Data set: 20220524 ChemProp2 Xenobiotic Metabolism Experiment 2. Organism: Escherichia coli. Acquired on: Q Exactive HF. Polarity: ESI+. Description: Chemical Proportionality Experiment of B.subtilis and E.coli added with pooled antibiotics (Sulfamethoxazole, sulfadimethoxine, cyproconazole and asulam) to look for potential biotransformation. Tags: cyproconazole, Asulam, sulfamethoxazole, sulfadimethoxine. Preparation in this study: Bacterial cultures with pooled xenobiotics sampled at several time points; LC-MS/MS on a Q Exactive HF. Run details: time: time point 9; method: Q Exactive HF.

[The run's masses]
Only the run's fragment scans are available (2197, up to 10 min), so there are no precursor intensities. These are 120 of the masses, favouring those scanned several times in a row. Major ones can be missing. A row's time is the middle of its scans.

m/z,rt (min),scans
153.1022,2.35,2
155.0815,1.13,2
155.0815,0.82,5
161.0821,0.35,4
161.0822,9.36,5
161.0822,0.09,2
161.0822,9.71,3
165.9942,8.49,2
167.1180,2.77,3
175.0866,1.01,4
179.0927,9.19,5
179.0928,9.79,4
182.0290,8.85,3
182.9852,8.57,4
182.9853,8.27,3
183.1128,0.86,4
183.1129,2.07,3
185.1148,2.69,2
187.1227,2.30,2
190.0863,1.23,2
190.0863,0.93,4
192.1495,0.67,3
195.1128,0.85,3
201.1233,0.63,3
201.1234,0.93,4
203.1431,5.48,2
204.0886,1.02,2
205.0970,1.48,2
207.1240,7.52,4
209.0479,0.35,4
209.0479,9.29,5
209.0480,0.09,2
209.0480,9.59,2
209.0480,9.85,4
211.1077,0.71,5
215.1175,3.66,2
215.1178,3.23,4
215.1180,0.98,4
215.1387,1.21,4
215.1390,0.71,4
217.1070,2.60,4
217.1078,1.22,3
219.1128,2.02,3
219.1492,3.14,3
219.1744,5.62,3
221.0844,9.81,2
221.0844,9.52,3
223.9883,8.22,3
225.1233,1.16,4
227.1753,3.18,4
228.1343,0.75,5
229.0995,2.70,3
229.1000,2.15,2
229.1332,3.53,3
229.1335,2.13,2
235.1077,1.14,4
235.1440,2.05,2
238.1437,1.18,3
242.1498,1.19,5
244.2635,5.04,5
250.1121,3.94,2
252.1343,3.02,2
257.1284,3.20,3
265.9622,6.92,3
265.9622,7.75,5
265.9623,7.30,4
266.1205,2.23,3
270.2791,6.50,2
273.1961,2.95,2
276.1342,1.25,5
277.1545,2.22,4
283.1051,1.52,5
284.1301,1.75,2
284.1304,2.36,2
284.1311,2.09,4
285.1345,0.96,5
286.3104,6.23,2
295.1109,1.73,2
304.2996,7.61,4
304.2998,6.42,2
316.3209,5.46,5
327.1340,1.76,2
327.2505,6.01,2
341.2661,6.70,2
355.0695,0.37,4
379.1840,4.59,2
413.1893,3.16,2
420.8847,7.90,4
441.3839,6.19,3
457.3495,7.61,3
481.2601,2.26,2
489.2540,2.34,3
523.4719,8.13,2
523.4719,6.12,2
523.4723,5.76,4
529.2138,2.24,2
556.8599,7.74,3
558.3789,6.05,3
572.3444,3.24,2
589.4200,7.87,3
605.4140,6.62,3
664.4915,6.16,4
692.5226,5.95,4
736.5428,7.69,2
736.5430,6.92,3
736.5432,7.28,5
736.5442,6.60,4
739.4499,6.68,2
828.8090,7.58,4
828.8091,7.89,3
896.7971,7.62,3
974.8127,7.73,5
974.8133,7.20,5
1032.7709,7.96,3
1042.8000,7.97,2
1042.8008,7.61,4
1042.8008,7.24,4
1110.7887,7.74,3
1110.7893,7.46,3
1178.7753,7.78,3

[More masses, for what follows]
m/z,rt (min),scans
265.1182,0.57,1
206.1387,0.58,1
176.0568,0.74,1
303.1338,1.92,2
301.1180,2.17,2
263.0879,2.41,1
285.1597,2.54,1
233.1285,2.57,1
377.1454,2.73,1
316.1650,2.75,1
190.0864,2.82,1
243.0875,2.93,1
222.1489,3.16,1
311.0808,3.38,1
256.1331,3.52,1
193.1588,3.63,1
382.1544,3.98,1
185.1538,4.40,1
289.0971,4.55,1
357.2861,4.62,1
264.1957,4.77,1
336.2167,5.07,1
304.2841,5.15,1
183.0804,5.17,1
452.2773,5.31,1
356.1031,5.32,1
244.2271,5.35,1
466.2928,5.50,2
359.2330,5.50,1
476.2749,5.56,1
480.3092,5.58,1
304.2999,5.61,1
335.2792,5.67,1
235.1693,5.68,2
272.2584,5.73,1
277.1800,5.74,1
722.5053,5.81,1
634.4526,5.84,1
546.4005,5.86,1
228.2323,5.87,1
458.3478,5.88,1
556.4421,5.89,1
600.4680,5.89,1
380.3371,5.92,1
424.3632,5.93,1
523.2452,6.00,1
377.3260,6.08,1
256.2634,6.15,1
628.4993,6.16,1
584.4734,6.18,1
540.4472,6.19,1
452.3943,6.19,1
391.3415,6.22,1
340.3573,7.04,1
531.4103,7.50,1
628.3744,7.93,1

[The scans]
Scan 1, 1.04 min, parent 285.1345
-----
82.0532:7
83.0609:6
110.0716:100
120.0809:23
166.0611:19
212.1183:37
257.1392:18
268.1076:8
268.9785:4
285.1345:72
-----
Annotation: Likely CYCLO(-HIS-PHE), O=C1NC(Cc2cnc[nH]2)C(=O)NC1Cc1ccccc1 or a close isomer (C15H16N4O2, [M+H]+). Confidence 0.71. Likely class: Carboxylic acids and derivatives.
Assigned peaks: m/z 83.0609 C4H7N2+; m/z 110.0716 C5H8N3+ (loss of C10H9NO2); m/z 120.0809 C8H10N+ (loss of C7H7N3O2); m/z 166.0611 C7H8N3O2+ (loss of C8H9N); m/z 212.1183 C13H14N3+ (loss of C2H3NO2); m/z 257.1392 C14H17N4O+ (loss of CO); m/z 268.1076 C15H14N3O2+ (loss of NH3); m/z 285.1345 C15H17N4O2+ (precursor)

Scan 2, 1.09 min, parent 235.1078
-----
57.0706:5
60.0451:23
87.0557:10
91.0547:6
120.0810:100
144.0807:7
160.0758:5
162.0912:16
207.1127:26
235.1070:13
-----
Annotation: Tentatively CYCLO(-PHE-SER), O=C1NC(Cc2ccccc2)C(=O)NC1CO or a related isomer (C12H14N2O3, [M+H]+). Confidence 0.62. Likely class: Carboxylic acids and derivatives.
Assigned peaks: m/z 57.0706 C4H9+ (loss of C8H6N2O3); m/z 60.0451 C2H6NO+ (loss of C10H9NO2); m/z 87.0557 C3H7N2O+ (loss of C9H8O2); m/z 91.0547 C7H7+ (loss of C5H8N2O3); m/z 120.0810 C8H10N+ (loss of C4H5NO3); m/z 144.0807 C10H10N+ (loss of C2H5NO3); m/z 160.0758 C10H10NO+ (loss of C2H5NO2); m/z 162.0912 C10H12NO+ (loss of C2H3NO2); m/z 207.1127 C11H15N2O2+ (loss of CO); m/z 235.1070 C12H15N2O3+ (precursor)

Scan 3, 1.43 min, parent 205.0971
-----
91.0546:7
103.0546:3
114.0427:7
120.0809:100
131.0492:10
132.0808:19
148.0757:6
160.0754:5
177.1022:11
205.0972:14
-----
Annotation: Tentatively O=C1CNC(=O)C(Cc2ccccc2)N1 or a related isomer (C11H12N2O2, [M+H]+). Confidence 0.58.
Assigned peaks: m/z 91.0546 C7H7+ (loss of C4H6N2O2); m/z 120.0809 C8H10N+ (loss of C3H3NO2); m/z 131.0492 C9H7O+ (loss of C2H6N2O); m/z 132.0808 C9H10N+ (loss of C2H3NO2); m/z 148.0757 C9H10NO+ (loss of C2H3NO); m/z 160.0754 C10H10NO+ (loss of CH3NO); m/z 177.1022 C10H13N2O+ (loss of CO); m/z 205.0972 C11H13N2O2+ (precursor)

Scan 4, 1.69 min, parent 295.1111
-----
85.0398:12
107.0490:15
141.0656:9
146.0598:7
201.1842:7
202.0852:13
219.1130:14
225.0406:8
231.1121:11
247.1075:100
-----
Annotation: Likely CSCCC1NC(=O)C(Cc2ccc(O)cc2)NC1=O or a close isomer (C14H18N2O3S, [M+H]+). Confidence 0.76. Likely class: Carboxylic acids and derivatives.
Assigned peaks: m/z 85.0398 C3H5N2O+; m/z 107.0490 C7H7O+ (loss of C7H12N2O2S); m/z 141.0656 C6H9N2O2+ (loss of C8H10OS); m/z 146.0598 C9H8NO+ (loss of C5H11NO2S); m/z 219.1130 C12H15N2O2+ (loss of C2H4OS); m/z 231.1121 C13H15N2O2+ (loss of CH4OS); m/z 247.1075 C13H15N2O3+ (loss of CH4S)

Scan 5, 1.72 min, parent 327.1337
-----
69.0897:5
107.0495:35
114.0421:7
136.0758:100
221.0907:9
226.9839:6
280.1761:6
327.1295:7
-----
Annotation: Likely O=C1NC(Cc2ccc(O)cc2)C(=O)NC1Cc1ccc(O)cc1 or a close isomer (C18H18N2O4, [M+H]+). Confidence 0.80.
Assigned peaks: m/z 107.0495 C7H7O+; m/z 136.0758 C8H10NO+ (loss of C10H9NO3)

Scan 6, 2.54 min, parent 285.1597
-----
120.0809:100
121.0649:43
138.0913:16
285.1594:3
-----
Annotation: Tentatively 2-amino-N-[2-(4-hydroxyphenyl)ethyl]-3-phenylpropanamide, NC(Cc1ccccc1)C(=O)NCCc1ccc(O)cc1 (C17H20N2O2, [M+H]+). Confidence 0.63. Likely class: Carboxylic acids and derivatives.
Assigned peaks: m/z 120.0809 C8H10N+ (loss of C9H11NO2); m/z 121.0649 C8H9O+ (loss of C9H12N2O); m/z 138.0913 C8H12NO+ (loss of C9H9NO); m/z 285.1594 C17H21N2O2+ (precursor)
Candidates for C17H20N2O2 [M+H]+, with the chance of each: 2-amino-N-[2-(4-hydroxyphenyl)ethyl]-3-phenylpropanamide, NC(Cc1ccccc1)C(=O)NCCc1ccc(O)cc1, p=63%; none of these, p=37%

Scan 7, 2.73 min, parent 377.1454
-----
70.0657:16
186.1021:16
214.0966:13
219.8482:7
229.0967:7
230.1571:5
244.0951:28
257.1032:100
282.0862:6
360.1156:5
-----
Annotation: [M+H]+ of C17H20N4O6, probably Riboflavin, Cc1cc2nc3c(=O)[nH]c(=O)nc-3n(CC(O)C(O)C(O)CO)c2cc1C. Confidence 0.80.
Assigned peaks: m/z 70.0657 C4H8N+; m/z 186.1021 C11H12N3+ (loss of C6H9NO6); m/z 229.0967 C13H13N2O2+ (loss of C4H8N2O4)
Candidates for C17H20N4O6 [M+H]+, with the chance of each: Riboflavin, Cc1cc2nc3c(=O)[nH]c(=O)nc-3n(CC(O)C(O)C(O)CO)c2cc1C, p=80%; none of these, p=20%

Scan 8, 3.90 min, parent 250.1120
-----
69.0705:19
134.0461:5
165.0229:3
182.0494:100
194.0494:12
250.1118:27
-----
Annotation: Tentatively N-(3-methylbut-2-enyl)-2-methylsulfanyl-7H-purin-6-amine, CSc1nc(NCC=C(C)C)c2[nH]cnc2n1 (C11H15N5S, [M+H]+). Confidence 0.62.
Assigned peaks: m/z 69.0705 C5H9+ (loss of C6H7N5S); m/z 134.0461 C5H4N5+ (loss of C6H12S); m/z 182.0494 C6H8N5S+ (loss of C5H8); m/z 194.0494 C7H8N5S+ (loss of C4H8); m/z 250.1118 C11H16N5S+ (precursor)
Candidates for C11H15N5S [M+H]+, with the chance of each: N-(3-methylbut-2-enyl)-2-methylsulfanyl-7H-purin-6-amine, CSc1nc(NCC=C(C)C)c2[nH]cnc2n1, p=62%; none of these, p=38%

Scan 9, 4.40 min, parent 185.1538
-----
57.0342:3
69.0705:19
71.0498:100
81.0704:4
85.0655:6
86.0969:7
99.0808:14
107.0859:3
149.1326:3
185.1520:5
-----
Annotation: A weak lead: FA 11:1, C11H20O2, [M+H]+. Confidence 0.53.
Assigned peaks: m/z 69.0705 C5H9+ (loss of C6H12O2); m/z 71.0498 C4H7O+ (loss of C7H14O); m/z 85.0655 C5H9O+ (loss of C6H12O); m/z 99.0808 C6H11O+ (loss of C5H10O); m/z 185.1520 C11H21O2+ (precursor)

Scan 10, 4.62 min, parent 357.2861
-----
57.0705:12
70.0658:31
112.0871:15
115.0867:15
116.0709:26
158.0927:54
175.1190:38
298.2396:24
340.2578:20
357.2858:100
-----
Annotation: Neutral formula C18H36N4O3 ([M+H]+); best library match Arg-C12:0, SMILES C(CCCC)CCCCCCC(=O)NC(CCCNC(=N)N)C(=O)O. The spectrum does not place double bonds or branches. (Organic acids and derivatives > Carboxylic acids and derivatives).
Assigned peaks: m/z 57.0705 C4H9+; m/z 70.0658 C4H8N+; m/z 112.0871 C5H10N3+; m/z 115.0867 C5H11N2O+; m/z 116.0709 C5H10NO2+; m/z 158.0927 C6H12N3O2+ (loss of C12H25NO); m/z 175.1190 C6H15N4O2+ (loss of C12H22O); m/z 357.2858 C18H37N4O3+ (precursor)

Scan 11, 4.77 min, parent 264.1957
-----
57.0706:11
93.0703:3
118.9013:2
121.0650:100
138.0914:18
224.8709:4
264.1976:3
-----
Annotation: N-[2-(4-hydroxyphenyl)ethyl]octanamide, CCCCCCCC(=O)NCCc1ccc(O)cc1; C16H25NO2, [M+H]+. No standard was run. Confidence 0.92. Likely class: Phenols.
Assigned peaks: m/z 57.0706 C4H9+; m/z 121.0650 C8H9O+ (loss of C8H17NO); m/z 138.0914 C8H12NO+ (loss of C8H14O); m/z 264.1976 C16H26NO2+ (precursor)
Candidates for C16H25NO2 [M+H]+, with the chance of each: N-[2-(4-hydroxyphenyl)ethyl]octanamide, CCCCCCCC(=O)NCCc1ccc(O)cc1, p=92%; none of these, p=8%

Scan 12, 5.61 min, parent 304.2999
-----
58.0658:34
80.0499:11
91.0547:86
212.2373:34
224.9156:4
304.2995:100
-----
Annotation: Benzododecinium, CCCCCCCCCCCC[N+](C)(C)Cc1ccccc1 or a close isomer (C21H38N, [M]+). Confidence 0.97. Likely class: Benzene and substituted derivatives.
Assigned peaks: m/z 58.0658 C3H8N+; m/z 80.0499 C5H6N+; m/z 91.0547 C7H7+; m/z 212.2373 C14H30N+ (loss of C7H8); m/z 304.2995 C21H38N+ (precursor)

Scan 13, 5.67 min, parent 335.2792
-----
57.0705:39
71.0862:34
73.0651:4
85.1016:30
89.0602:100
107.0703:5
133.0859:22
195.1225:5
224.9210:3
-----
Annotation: Tentatively 2-[2-[2-(2-decoxyethoxy)ethoxy]ethoxy]ethanol, CCCCCCCCCCOCCOCCOCCOCCO or a related isomer (C18H38O5, [M+H]+). Confidence 0.70. Likely class: Organooxygen compounds.
Assigned peaks: m/z 57.0705 C4H9+; m/z 71.0862 C5H11+; m/z 85.1016 C6H13+; m/z 107.0703 C4H11O3+; m/z 195.1225 C8H19O5+ (loss of C10H20)

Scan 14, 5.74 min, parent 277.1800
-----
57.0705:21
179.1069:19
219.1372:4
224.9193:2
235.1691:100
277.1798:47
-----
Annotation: Tentatively (2,6-ditert-butyl-4-formylphenyl) acetate, CC(=O)Oc1c(C(C)(C)C)cc(C=O)cc1C(C)(C)C or a related isomer (C17H24O3, [M+H]+). Confidence 0.51.
Assigned peaks: m/z 57.0705 C4H9+; m/z 179.1069 C11H15O2+ (loss of C6H10O); m/z 219.1372 C14H19O2+ (loss of C3H6O); m/z 235.1691 C15H23O2+ (loss of C2H2O); m/z 277.1798 C17H25O3+ (precursor)
Candidates for C17H24O3 [M+H]+, with the chance of each: (2,6-ditert-butyl-4-formylphenyl) acetate, CC(=O)Oc1c(C(C)(C)C)cc(C=O)cc1C(C)(C)C, p=31%; (2,4-ditert-butyl-6-formylphenyl) acetate, CC(=O)Oc1c(C=O)cc(C(C)(C)C)cc1C(C)(C)C, p=5%; (3,6-ditert-butyl-2-formylphenyl) acetate, CC(=O)Oc1c(C(C)(C)C)ccc(C(C)(C)C)c1C=O, p=3%; CC(=O)OC=C1C=C(C(C)(C)C)C(=O)C(C(C)(C)C)=C1, p=3%; none of these, p=58%

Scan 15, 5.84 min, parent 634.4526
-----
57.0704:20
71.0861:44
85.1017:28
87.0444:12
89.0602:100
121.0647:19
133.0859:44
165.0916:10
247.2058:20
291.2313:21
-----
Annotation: Level 3: C33H60O10 | [M+NH4]+ | Nonoxynol-9 or isomer | CCCCCCCCCc1ccc(OCCOCCOCCOCCOCCOCCOCCOCCOCCO)cc1. Compound class: Benzenoids > Phenol ethers.
Assigned peaks: m/z 57.0704 C4H9+; m/z 71.0861 C5H11+; m/z 85.1017 C6H13+; m/z 87.0444 C4H7O2+; m/z 89.0602 C4H9O2+; m/z 121.0647 C8H9O+; m/z 133.0859 C6H13O3+; m/z 165.0916 C10H13O2+; m/z 247.2058 C17H27O+; m/z 291.2313 C19H31O2+

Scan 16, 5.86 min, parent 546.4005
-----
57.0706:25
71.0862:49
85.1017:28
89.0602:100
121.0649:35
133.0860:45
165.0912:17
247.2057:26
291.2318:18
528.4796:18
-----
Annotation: Tentatively CCCCCCCCCc1ccc(OCCOCCOCCOCCOCCOCCOCCO)cc1 (C29H52O8, [M+NH4]+). Confidence 0.53.
Assigned peaks: m/z 57.0706 C4H9+; m/z 71.0862 C5H11+; m/z 85.1017 C6H13+; m/z 121.0649 C8H9O+; m/z 165.0912 C10H13O2+; m/z 247.2057 C17H27O+; m/z 291.2318 C19H31O2+
Candidates for C29H52O8 [M+NH4]+, with the chance of each: CCCCCCCCCc1ccc(OCCOCCOCCOCCOCCOCCOCCO)cc1, p=53%; CCCCCCC(C)(C)c1ccc(OCCOCCOCCOCCOCCOCCOCCO)cc1, p=9%; CCC(C)CCC(CC)c1ccc(OCCOCCOCCOCCOCCOCCOCCO)cc1, p=4%; none of these, p=34%

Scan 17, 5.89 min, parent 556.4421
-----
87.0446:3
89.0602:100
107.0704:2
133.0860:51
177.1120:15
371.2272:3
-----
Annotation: Likely Octaethylene glycol monododecyl ether, CCCCCCCCCCCCOCCOCCOCCOCCOCCOCCOCCOCCO or a close isomer (C28H58O9, [M+NH4]+). Confidence 0.73. Likely class: Organooxygen compounds.
Assigned peaks: m/z 89.0602 C4H9O2+; m/z 133.0860 C6H13O3+; m/z 177.1120 C8H17O4+

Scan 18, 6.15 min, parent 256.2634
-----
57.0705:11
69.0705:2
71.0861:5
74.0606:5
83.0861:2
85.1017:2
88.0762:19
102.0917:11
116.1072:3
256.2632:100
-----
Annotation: Palmitamide, C16H33NO, [M+H]+, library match (level 2). SMILES CCCCCCCCCCCCCCCC(N)=O Chain isomers are possible. Belongs to Lipids and lipid-like molecules > Fatty Acyls.
Assigned peaks: m/z 57.0705 C4H9+ (loss of C12H25NO); m/z 69.0705 C5H9+ (loss of C11H25NO); m/z 71.0861 C5H11+ (loss of C11H23NO); m/z 74.0606 C3H8NO+ (loss of C13H26); m/z 83.0861 C6H11+ (loss of C10H23NO); m/z 85.1017 C6H13+ (loss of C10H21NO); m/z 88.0762 C4H10NO+ (loss of C12H24); m/z 102.0917 C5H12NO+ (loss of C11H22); m/z 116.1072 C6H14NO+ (loss of C10H20); m/z 256.2632 C16H34NO+ (precursor)

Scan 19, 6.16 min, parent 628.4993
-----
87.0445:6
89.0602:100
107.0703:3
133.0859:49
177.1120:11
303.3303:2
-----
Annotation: Tentatively CCCCCCCCCCCCCCOCCOCCOCCOCCOCCOCCOCCOCCOCCO or a related isomer (C32H66O10, [M+NH4]+). Confidence 0.66. Likely class: Organooxygen compounds.
Assigned peaks: m/z 87.0445 C4H7O2+; m/z 89.0602 C4H9O2+; m/z 133.0859 C6H13O3+; m/z 177.1120 C8H17O4+

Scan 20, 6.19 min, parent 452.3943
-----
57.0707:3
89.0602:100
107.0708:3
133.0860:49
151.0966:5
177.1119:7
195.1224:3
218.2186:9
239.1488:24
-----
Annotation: Likely CCCCCCCCCCCCCCOCCOCCOCCOCCOCCO or a close isomer (C24H50O6, [M+NH4]+). Confidence 0.74. Likely class: Organooxygen compounds.
Assigned peaks: m/z 151.0966 C6H15O4+; m/z 239.1488 C10H23O6+

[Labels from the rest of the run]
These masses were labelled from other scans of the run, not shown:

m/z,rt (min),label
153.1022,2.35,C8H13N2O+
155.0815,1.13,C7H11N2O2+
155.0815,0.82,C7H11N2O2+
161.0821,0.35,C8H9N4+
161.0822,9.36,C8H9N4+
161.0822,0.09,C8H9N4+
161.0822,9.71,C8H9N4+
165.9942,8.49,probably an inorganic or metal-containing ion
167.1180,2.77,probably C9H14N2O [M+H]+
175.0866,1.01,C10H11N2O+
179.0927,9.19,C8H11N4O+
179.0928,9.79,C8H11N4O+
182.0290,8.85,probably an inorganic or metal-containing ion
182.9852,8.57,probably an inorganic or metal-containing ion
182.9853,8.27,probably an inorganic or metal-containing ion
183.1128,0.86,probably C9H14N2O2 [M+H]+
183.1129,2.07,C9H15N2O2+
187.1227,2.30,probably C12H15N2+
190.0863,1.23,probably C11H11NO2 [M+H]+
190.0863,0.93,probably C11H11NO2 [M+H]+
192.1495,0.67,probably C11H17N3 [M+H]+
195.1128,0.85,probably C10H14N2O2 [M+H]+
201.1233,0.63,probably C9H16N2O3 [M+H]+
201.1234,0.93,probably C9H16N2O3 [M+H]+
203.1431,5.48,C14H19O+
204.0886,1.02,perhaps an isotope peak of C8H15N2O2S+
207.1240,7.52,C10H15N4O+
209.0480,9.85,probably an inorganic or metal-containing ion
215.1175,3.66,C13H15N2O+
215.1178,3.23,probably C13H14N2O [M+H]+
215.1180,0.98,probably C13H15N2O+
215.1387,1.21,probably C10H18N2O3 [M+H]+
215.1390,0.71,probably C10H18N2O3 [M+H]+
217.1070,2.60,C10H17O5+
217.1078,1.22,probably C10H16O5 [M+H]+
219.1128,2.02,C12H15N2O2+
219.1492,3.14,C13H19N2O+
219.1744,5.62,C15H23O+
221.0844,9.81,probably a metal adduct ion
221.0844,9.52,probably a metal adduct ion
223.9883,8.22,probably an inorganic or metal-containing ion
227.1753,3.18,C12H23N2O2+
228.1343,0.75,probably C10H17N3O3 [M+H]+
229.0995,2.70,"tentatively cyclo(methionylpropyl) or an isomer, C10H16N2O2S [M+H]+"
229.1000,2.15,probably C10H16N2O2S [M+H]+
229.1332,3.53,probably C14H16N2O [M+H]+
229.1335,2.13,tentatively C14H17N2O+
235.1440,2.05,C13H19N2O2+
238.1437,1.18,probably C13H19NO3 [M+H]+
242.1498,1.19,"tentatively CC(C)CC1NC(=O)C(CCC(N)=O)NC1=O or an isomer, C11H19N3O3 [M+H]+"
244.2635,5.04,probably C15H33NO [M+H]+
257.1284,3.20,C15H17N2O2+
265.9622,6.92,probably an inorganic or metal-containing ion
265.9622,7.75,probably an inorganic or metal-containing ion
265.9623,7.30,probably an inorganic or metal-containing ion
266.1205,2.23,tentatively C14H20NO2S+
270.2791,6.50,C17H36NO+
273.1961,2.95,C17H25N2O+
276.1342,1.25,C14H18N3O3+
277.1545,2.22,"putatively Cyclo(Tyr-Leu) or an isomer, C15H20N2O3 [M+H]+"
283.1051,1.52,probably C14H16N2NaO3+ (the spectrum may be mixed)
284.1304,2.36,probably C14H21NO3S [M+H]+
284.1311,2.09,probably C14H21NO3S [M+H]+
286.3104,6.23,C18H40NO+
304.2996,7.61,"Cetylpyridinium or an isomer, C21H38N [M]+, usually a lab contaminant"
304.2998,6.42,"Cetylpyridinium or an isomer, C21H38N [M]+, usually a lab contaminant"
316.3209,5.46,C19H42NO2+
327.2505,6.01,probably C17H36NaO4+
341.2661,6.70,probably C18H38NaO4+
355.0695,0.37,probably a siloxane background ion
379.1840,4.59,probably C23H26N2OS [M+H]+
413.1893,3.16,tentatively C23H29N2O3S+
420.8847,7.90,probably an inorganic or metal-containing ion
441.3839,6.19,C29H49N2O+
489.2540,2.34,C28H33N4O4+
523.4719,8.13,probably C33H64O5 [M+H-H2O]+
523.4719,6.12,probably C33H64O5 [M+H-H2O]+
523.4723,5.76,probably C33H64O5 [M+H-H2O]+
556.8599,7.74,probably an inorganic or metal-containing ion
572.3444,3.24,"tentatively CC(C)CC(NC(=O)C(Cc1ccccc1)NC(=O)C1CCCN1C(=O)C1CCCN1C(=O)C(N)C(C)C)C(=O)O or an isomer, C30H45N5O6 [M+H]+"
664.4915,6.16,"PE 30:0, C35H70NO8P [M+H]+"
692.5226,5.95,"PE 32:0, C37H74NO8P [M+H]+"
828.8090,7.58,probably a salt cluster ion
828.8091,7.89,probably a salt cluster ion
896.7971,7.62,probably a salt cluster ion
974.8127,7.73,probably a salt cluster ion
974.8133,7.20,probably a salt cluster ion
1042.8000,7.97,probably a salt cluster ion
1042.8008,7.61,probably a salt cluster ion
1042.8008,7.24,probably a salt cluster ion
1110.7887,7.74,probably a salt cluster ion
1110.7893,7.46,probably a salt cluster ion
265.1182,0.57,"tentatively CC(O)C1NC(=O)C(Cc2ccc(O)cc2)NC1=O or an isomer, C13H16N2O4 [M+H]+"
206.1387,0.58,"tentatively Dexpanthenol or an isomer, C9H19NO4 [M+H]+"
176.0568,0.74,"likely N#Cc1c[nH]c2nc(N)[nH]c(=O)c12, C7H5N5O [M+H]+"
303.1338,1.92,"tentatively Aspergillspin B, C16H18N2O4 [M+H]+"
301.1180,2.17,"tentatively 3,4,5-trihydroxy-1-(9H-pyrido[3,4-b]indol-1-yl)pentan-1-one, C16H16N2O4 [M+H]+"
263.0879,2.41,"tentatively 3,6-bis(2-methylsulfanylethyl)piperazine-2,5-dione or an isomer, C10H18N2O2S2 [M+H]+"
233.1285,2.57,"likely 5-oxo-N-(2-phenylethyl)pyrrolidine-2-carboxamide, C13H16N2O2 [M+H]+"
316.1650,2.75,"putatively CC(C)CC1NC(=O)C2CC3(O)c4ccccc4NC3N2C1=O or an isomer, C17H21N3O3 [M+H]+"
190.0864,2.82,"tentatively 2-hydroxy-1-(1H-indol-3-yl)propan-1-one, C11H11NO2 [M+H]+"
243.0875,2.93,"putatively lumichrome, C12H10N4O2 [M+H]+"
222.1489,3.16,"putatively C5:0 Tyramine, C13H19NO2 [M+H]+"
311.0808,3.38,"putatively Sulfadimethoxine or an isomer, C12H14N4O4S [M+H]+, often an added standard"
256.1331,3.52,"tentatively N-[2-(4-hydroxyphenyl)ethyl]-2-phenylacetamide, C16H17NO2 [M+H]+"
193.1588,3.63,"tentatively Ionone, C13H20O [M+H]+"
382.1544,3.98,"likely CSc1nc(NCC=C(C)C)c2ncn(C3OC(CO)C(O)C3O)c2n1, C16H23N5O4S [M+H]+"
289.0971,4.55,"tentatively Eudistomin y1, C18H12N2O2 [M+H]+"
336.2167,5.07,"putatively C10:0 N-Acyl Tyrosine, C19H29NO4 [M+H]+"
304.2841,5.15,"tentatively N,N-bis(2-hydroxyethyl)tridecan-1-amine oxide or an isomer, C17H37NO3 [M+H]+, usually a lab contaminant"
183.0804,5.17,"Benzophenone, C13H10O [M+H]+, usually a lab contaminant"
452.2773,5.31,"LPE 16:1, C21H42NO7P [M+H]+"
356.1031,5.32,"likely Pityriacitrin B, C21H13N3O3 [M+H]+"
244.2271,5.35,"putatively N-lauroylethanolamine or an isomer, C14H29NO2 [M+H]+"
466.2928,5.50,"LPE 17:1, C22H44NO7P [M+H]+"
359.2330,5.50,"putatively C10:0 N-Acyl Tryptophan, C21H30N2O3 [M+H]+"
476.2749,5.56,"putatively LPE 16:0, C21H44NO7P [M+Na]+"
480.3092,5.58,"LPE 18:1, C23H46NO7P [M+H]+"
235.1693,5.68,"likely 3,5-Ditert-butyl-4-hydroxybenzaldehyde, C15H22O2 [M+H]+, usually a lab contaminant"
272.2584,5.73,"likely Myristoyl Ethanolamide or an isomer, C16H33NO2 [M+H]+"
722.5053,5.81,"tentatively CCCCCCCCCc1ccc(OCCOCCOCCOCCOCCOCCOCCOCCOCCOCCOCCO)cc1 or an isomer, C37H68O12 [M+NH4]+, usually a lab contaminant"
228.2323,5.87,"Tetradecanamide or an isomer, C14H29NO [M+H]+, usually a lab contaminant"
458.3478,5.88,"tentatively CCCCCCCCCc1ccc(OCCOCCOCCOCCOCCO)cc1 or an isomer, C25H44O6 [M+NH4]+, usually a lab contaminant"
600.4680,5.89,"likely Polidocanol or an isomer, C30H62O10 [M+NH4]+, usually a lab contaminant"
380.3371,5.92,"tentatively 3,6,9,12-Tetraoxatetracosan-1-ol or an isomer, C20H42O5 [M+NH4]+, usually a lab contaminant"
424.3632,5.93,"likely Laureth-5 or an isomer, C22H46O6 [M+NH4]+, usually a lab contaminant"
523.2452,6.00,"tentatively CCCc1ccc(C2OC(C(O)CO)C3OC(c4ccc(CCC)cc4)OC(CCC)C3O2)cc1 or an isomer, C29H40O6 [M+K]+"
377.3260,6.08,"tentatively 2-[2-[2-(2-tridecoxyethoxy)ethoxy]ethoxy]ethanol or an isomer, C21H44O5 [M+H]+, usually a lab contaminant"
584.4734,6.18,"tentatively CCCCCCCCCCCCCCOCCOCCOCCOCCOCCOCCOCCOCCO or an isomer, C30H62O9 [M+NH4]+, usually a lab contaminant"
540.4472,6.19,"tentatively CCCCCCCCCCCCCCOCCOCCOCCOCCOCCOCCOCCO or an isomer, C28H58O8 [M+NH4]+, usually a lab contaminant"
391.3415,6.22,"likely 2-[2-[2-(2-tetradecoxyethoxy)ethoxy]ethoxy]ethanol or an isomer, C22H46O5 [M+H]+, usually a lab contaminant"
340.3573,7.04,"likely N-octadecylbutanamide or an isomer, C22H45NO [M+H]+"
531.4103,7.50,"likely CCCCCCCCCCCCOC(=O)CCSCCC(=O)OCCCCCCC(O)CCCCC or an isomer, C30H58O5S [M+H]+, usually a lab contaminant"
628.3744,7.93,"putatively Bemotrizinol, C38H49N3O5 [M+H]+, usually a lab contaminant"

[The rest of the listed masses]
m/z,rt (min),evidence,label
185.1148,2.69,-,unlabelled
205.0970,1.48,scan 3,"tentatively O=C1CNC(=O)C(Cc2ccccc2)N1 or an isomer, C11H12N2O2 [M+H]+"
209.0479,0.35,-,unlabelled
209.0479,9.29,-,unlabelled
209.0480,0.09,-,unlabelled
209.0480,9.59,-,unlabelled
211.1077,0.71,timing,probably [M+H-NH3]+ of the molecule that gives 228.1343 (C10H17N3O3)
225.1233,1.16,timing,probably [M+H-NH3]+ of the molecule that gives 242.1498 (tentatively CC(C)CC1NC(=O)C(CCC(N)=O)NC1=O or an isomer)
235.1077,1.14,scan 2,"tentatively CYCLO(-PHE-SER) or an isomer, C12H14N2O3 [M+H]+"
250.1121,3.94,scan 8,"tentatively N-(3-methylbut-2-enyl)-2-methylsulfanyl-7H-purin-6-amine, C11H15N5S [M+H]+"
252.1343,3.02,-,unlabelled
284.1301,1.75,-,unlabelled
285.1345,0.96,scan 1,"likely CYCLO(-HIS-PHE) or an isomer, C15H16N4O2 [M+H]+"
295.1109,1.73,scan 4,"likely CSCCC1NC(=O)C(Cc2ccc(O)cc2)NC1=O or an isomer, C14H18N2O3S [M+H]+"
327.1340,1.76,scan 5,"likely O=C1NC(Cc2ccc(O)cc2)C(=O)NC1Cc1ccc(O)cc1 or an isomer, C18H18N2O4 [M+H]+"
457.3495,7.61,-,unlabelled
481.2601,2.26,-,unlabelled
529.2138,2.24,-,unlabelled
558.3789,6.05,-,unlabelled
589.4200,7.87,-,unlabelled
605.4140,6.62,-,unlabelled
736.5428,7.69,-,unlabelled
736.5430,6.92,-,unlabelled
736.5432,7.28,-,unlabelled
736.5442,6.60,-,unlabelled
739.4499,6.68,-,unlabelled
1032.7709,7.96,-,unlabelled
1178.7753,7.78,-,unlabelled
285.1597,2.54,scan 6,"tentatively 2-amino-N-[2-(4-hydroxyphenyl)ethyl]-3-phenylpropanamide, C17H20N2O2 [M+H]+"
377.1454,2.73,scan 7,"likely Riboflavin, C17H20N4O6 [M+H]+"
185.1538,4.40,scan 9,"tentatively FA 11:1, C11H20O2 [M+H]+"
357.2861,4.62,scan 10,"putatively Arg-C12:0 or an isomer, C18H36N4O3 [M+H]+"
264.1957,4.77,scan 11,"N-[2-(4-hydroxyphenyl)ethyl]octanamide, C16H25NO2 [M+H]+"
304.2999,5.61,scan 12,"Benzododecinium or an isomer, C21H38N [M]+, usually a lab contaminant"
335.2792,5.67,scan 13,"tentatively 2-[2-[2-(2-decoxyethoxy)ethoxy]ethoxy]ethanol or an isomer, C18H38O5 [M+H]+, usually a lab contaminant"
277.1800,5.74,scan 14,"tentatively (2,6-ditert-butyl-4-formylphenyl) acetate or an isomer, C17H24O3 [M+H]+, usually a lab contaminant"
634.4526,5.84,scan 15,"tentatively Nonoxynol-9 or an isomer, C33H60O10 [M+NH4]+, usually a lab contaminant"
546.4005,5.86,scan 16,"tentatively CCCCCCCCCc1ccc(OCCOCCOCCOCCOCCOCCOCCO)cc1, C29H52O8 [M+NH4]+, usually a lab contaminant"
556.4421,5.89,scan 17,"likely Octaethylene glycol monododecyl ether or an isomer, C28H58O9 [M+NH4]+, usually a lab contaminant"
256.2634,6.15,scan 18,"putatively Palmitamide or an isomer, C16H33NO [M+H]+, usually a lab contaminant"
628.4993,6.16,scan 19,"tentatively CCCCCCCCCCCCCCOCCOCCOCCOCCOCCOCCOCCOCCOCCO or an isomer, C32H66O10 [M+NH4]+, usually a lab contaminant"
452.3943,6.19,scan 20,"likely CCCCCCCCCCCCCCOCCOCCOCCOCCOCCO or an isomer, C24H50O6 [M+NH4]+, usually a lab contaminant"

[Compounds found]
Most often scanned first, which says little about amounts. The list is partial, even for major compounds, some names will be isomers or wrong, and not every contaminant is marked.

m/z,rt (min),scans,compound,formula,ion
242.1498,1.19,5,tentatively CC(C)CC1NC(=O)C(CCC(N)=O)NC1=O or an isomer,C11H19N3O3,[M+H]+
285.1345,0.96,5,likely CYCLO(-HIS-PHE) or an isomer,C15H16N4O2,[M+H]+
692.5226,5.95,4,PE 32:0,C37H74NO8P,[M+H]+
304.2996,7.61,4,"Cetylpyridinium or an isomer, usually a lab contaminant",C21H38N,[M]+
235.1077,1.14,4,tentatively CYCLO(-PHE-SER) or an isomer,C12H14N2O3,[M+H]+
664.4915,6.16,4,PE 30:0,C35H70NO8P,[M+H]+
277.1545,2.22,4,putatively Cyclo(Tyr-Leu) or an isomer,C15H20N2O3,[M+H]+
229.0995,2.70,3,tentatively cyclo(methionylpropyl) or an isomer,C10H16N2O2S,[M+H]+
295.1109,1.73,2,likely CSCCC1NC(=O)C(Cc2ccc(O)cc2)NC1=O or an isomer,C14H18N2O3S,[M+H]+
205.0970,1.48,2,tentatively O=C1CNC(=O)C(Cc2ccccc2)N1 or an isomer,C11H12N2O2,[M+H]+
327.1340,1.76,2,likely O=C1NC(Cc2ccc(O)cc2)C(=O)NC1Cc1ccc(O)cc1 or an isomer,C18H18N2O4,[M+H]+
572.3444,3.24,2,tentatively CC(C)CC(NC(=O)C(Cc1ccccc1)NC(=O)C1CCCN1C(=O)C1CCCN1C(=O)C(N)C(C)C)C(=O)O or an isomer,C30H45N5O6,[M+H]+
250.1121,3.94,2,tentatively N-(3-methylbut-2-enyl)-2-methylsulfanyl-7H-purin-6-amine,C11H15N5S,[M+H]+
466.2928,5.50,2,LPE 17:1,C22H44NO7P,[M+H]+
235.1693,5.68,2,"likely 3,5-Ditert-butyl-4-hydroxybenzaldehyde, usually a lab contaminant",C15H22O2,[M+H]+
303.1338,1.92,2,tentatively Aspergillspin B,C16H18N2O4,[M+H]+
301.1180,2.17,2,"tentatively 3,4,5-trihydroxy-1-(9H-pyrido[3,4-b]indol-1-yl)pentan-1-one",C16H16N2O4,[M+H]+
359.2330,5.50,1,putatively C10:0 N-Acyl Tryptophan,C21H30N2O3,[M+H]+
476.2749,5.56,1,putatively LPE 16:0,C21H44NO7P,[M+Na]+
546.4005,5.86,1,"tentatively CCCCCCCCCc1ccc(OCCOCCOCCOCCOCCOCCOCCO)cc1, usually a lab contaminant",C29H52O8,[M+NH4]+
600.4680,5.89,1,"likely Polidocanol or an isomer, usually a lab contaminant",C30H62O10,[M+NH4]+
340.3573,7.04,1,likely N-octadecylbutanamide or an isomer,C22H45NO,[M+H]+
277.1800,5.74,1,"tentatively (2,6-ditert-butyl-4-formylphenyl) acetate or an isomer, usually a lab contaminant",C17H24O3,[M+H]+
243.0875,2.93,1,putatively lumichrome,C12H10N4O2,[M+H]+
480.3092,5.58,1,LPE 18:1,C23H46NO7P,[M+H]+
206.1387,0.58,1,tentatively Dexpanthenol or an isomer,C9H19NO4,[M+H]+
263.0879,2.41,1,"tentatively 3,6-bis(2-methylsulfanylethyl)piperazine-2,5-dione or an isomer",C10H18N2O2S2,[M+H]+
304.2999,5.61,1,"Benzododecinium or an isomer, usually a lab contaminant",C21H38N,[M]+
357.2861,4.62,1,putatively Arg-C12:0 or an isomer,C18H36N4O3,[M+H]+
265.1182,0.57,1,tentatively CC(O)C1NC(=O)C(Cc2ccc(O)cc2)NC1=O or an isomer,C13H16N2O4,[M+H]+
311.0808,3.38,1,"putatively Sulfadimethoxine or an isomer, often an added standard",C12H14N4O4S,[M+H]+
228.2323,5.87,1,"Tetradecanamide or an isomer, usually a lab contaminant",C14H29NO,[M+H]+
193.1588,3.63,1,tentatively Ionone,C13H20O,[M+H]+
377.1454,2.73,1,likely Riboflavin,C17H20N4O6,[M+H]+
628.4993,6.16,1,"tentatively CCCCCCCCCCCCCCOCCOCCOCCOCCOCCOCCOCCOCCOCCO or an isomer, usually a lab contaminant",C32H66O10,[M+NH4]+
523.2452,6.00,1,tentatively CCCc1ccc(C2OC(C(O)CO)C3OC(c4ccc(CCC)cc4)OC(CCC)C3O2)cc1 or an isomer,C29H40O6,[M+K]+
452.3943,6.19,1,"likely CCCCCCCCCCCCCCOCCOCCOCCOCCOCCO or an isomer, usually a lab contaminant",C24H50O6,[M+NH4]+
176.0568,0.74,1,likely N#Cc1c[nH]c2nc(N)[nH]c(=O)c12,C7H5N5O,[M+H]+
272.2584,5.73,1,likely Myristoyl Ethanolamide or an isomer,C16H33NO2,[M+H]+
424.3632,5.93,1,"likely Laureth-5 or an isomer, usually a lab contaminant",C22H46O6,[M+NH4]+
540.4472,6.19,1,"tentatively CCCCCCCCCCCCCCOCCOCCOCCOCCOCCOCCOCCO or an isomer, usually a lab contaminant",C28H58O8,[M+NH4]+
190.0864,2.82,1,tentatively 2-hydroxy-1-(1H-indol-3-yl)propan-1-one,C11H11NO2,[M+H]+
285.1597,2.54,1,tentatively 2-amino-N-[2-(4-hydroxyphenyl)ethyl]-3-phenylpropanamide,C17H20N2O2,[M+H]+
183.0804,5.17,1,"Benzophenone, usually a lab contaminant",C13H10O,[M+H]+
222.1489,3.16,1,putatively C5:0 Tyramine,C13H19NO2,[M+H]+
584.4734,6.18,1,"tentatively CCCCCCCCCCCCCCOCCOCCOCCOCCOCCOCCOCCOCCO or an isomer, usually a lab contaminant",C30H62O9,[M+NH4]+
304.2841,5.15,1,"tentatively N,N-bis(2-hydroxyethyl)tridecan-1-amine oxide or an isomer, usually a lab contaminant",C17H37NO3,[M+H]+
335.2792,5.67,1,"tentatively 2-[2-[2-(2-decoxyethoxy)ethoxy]ethoxy]ethanol or an isomer, usually a lab contaminant",C18H38O5,[M+H]+
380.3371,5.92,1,"tentatively 3,6,9,12-Tetraoxatetracosan-1-ol or an isomer, usually a lab contaminant",C20H42O5,[M+NH4]+
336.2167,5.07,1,putatively C10:0 N-Acyl Tyrosine,C19H29NO4,[M+H]+
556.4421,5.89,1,"likely Octaethylene glycol monododecyl ether or an isomer, usually a lab contaminant",C28H58O9,[M+NH4]+
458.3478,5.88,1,"tentatively CCCCCCCCCc1ccc(OCCOCCOCCOCCOCCO)cc1 or an isomer, usually a lab contaminant",C25H44O6,[M+NH4]+
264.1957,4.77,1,N-[2-(4-hydroxyphenyl)ethyl]octanamide,C16H25NO2,[M+H]+
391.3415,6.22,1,"likely 2-[2-[2-(2-tetradecoxyethoxy)ethoxy]ethoxy]ethanol or an isomer, usually a lab contaminant",C22H46O5,[M+H]+
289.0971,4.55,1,tentatively Eudistomin y1,C18H12N2O2,[M+H]+
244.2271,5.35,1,putatively N-lauroylethanolamine or an isomer,C14H29NO2,[M+H]+
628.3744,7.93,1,"putatively Bemotrizinol, usually a lab contaminant",C38H49N3O5,[M+H]+
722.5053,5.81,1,"tentatively CCCCCCCCCc1ccc(OCCOCCOCCOCCOCCOCCOCCOCCOCCOCCOCCO)cc1 or an isomer, usually a lab contaminant",C37H68O12,[M+NH4]+
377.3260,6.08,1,"tentatively 2-[2-[2-(2-tridecoxyethoxy)ethoxy]ethoxy]ethanol or an isomer, usually a lab contaminant",C21H44O5,[M+H]+
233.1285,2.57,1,likely 5-oxo-N-(2-phenylethyl)pyrrolidine-2-carboxamide,C13H16N2O2,[M+H]+
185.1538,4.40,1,tentatively FA 11:1,C11H20O2,[M+H]+
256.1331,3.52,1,tentatively N-[2-(4-hydroxyphenyl)ethyl]-2-phenylacetamide,C16H17NO2,[M+H]+
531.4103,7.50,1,"likely CCCCCCCCCCCCOC(=O)CCSCCC(=O)OCCCCCCC(O)CCCCC or an isomer, usually a lab contaminant",C30H58O5S,[M+H]+
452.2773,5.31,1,LPE 16:1,C21H42NO7P,[M+H]+
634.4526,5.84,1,"tentatively Nonoxynol-9 or an isomer, usually a lab contaminant",C33H60O10,[M+NH4]+
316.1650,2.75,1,putatively CC(C)CC1NC(=O)C2CC3(O)c4ccccc4NC3N2C1=O or an isomer,C17H21N3O3,[M+H]+
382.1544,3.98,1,likely CSc1nc(NCC=C(C)C)c2ncn(C3OC(CO)C(O)C3O)c2n1,C16H23N5O4S,[M+H]+
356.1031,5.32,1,likely Pityriacitrin B,C21H13N3O3,[M+H]+
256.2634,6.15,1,"putatively Palmitamide or an isomer, usually a lab contaminant",C16H33NO,[M+H]+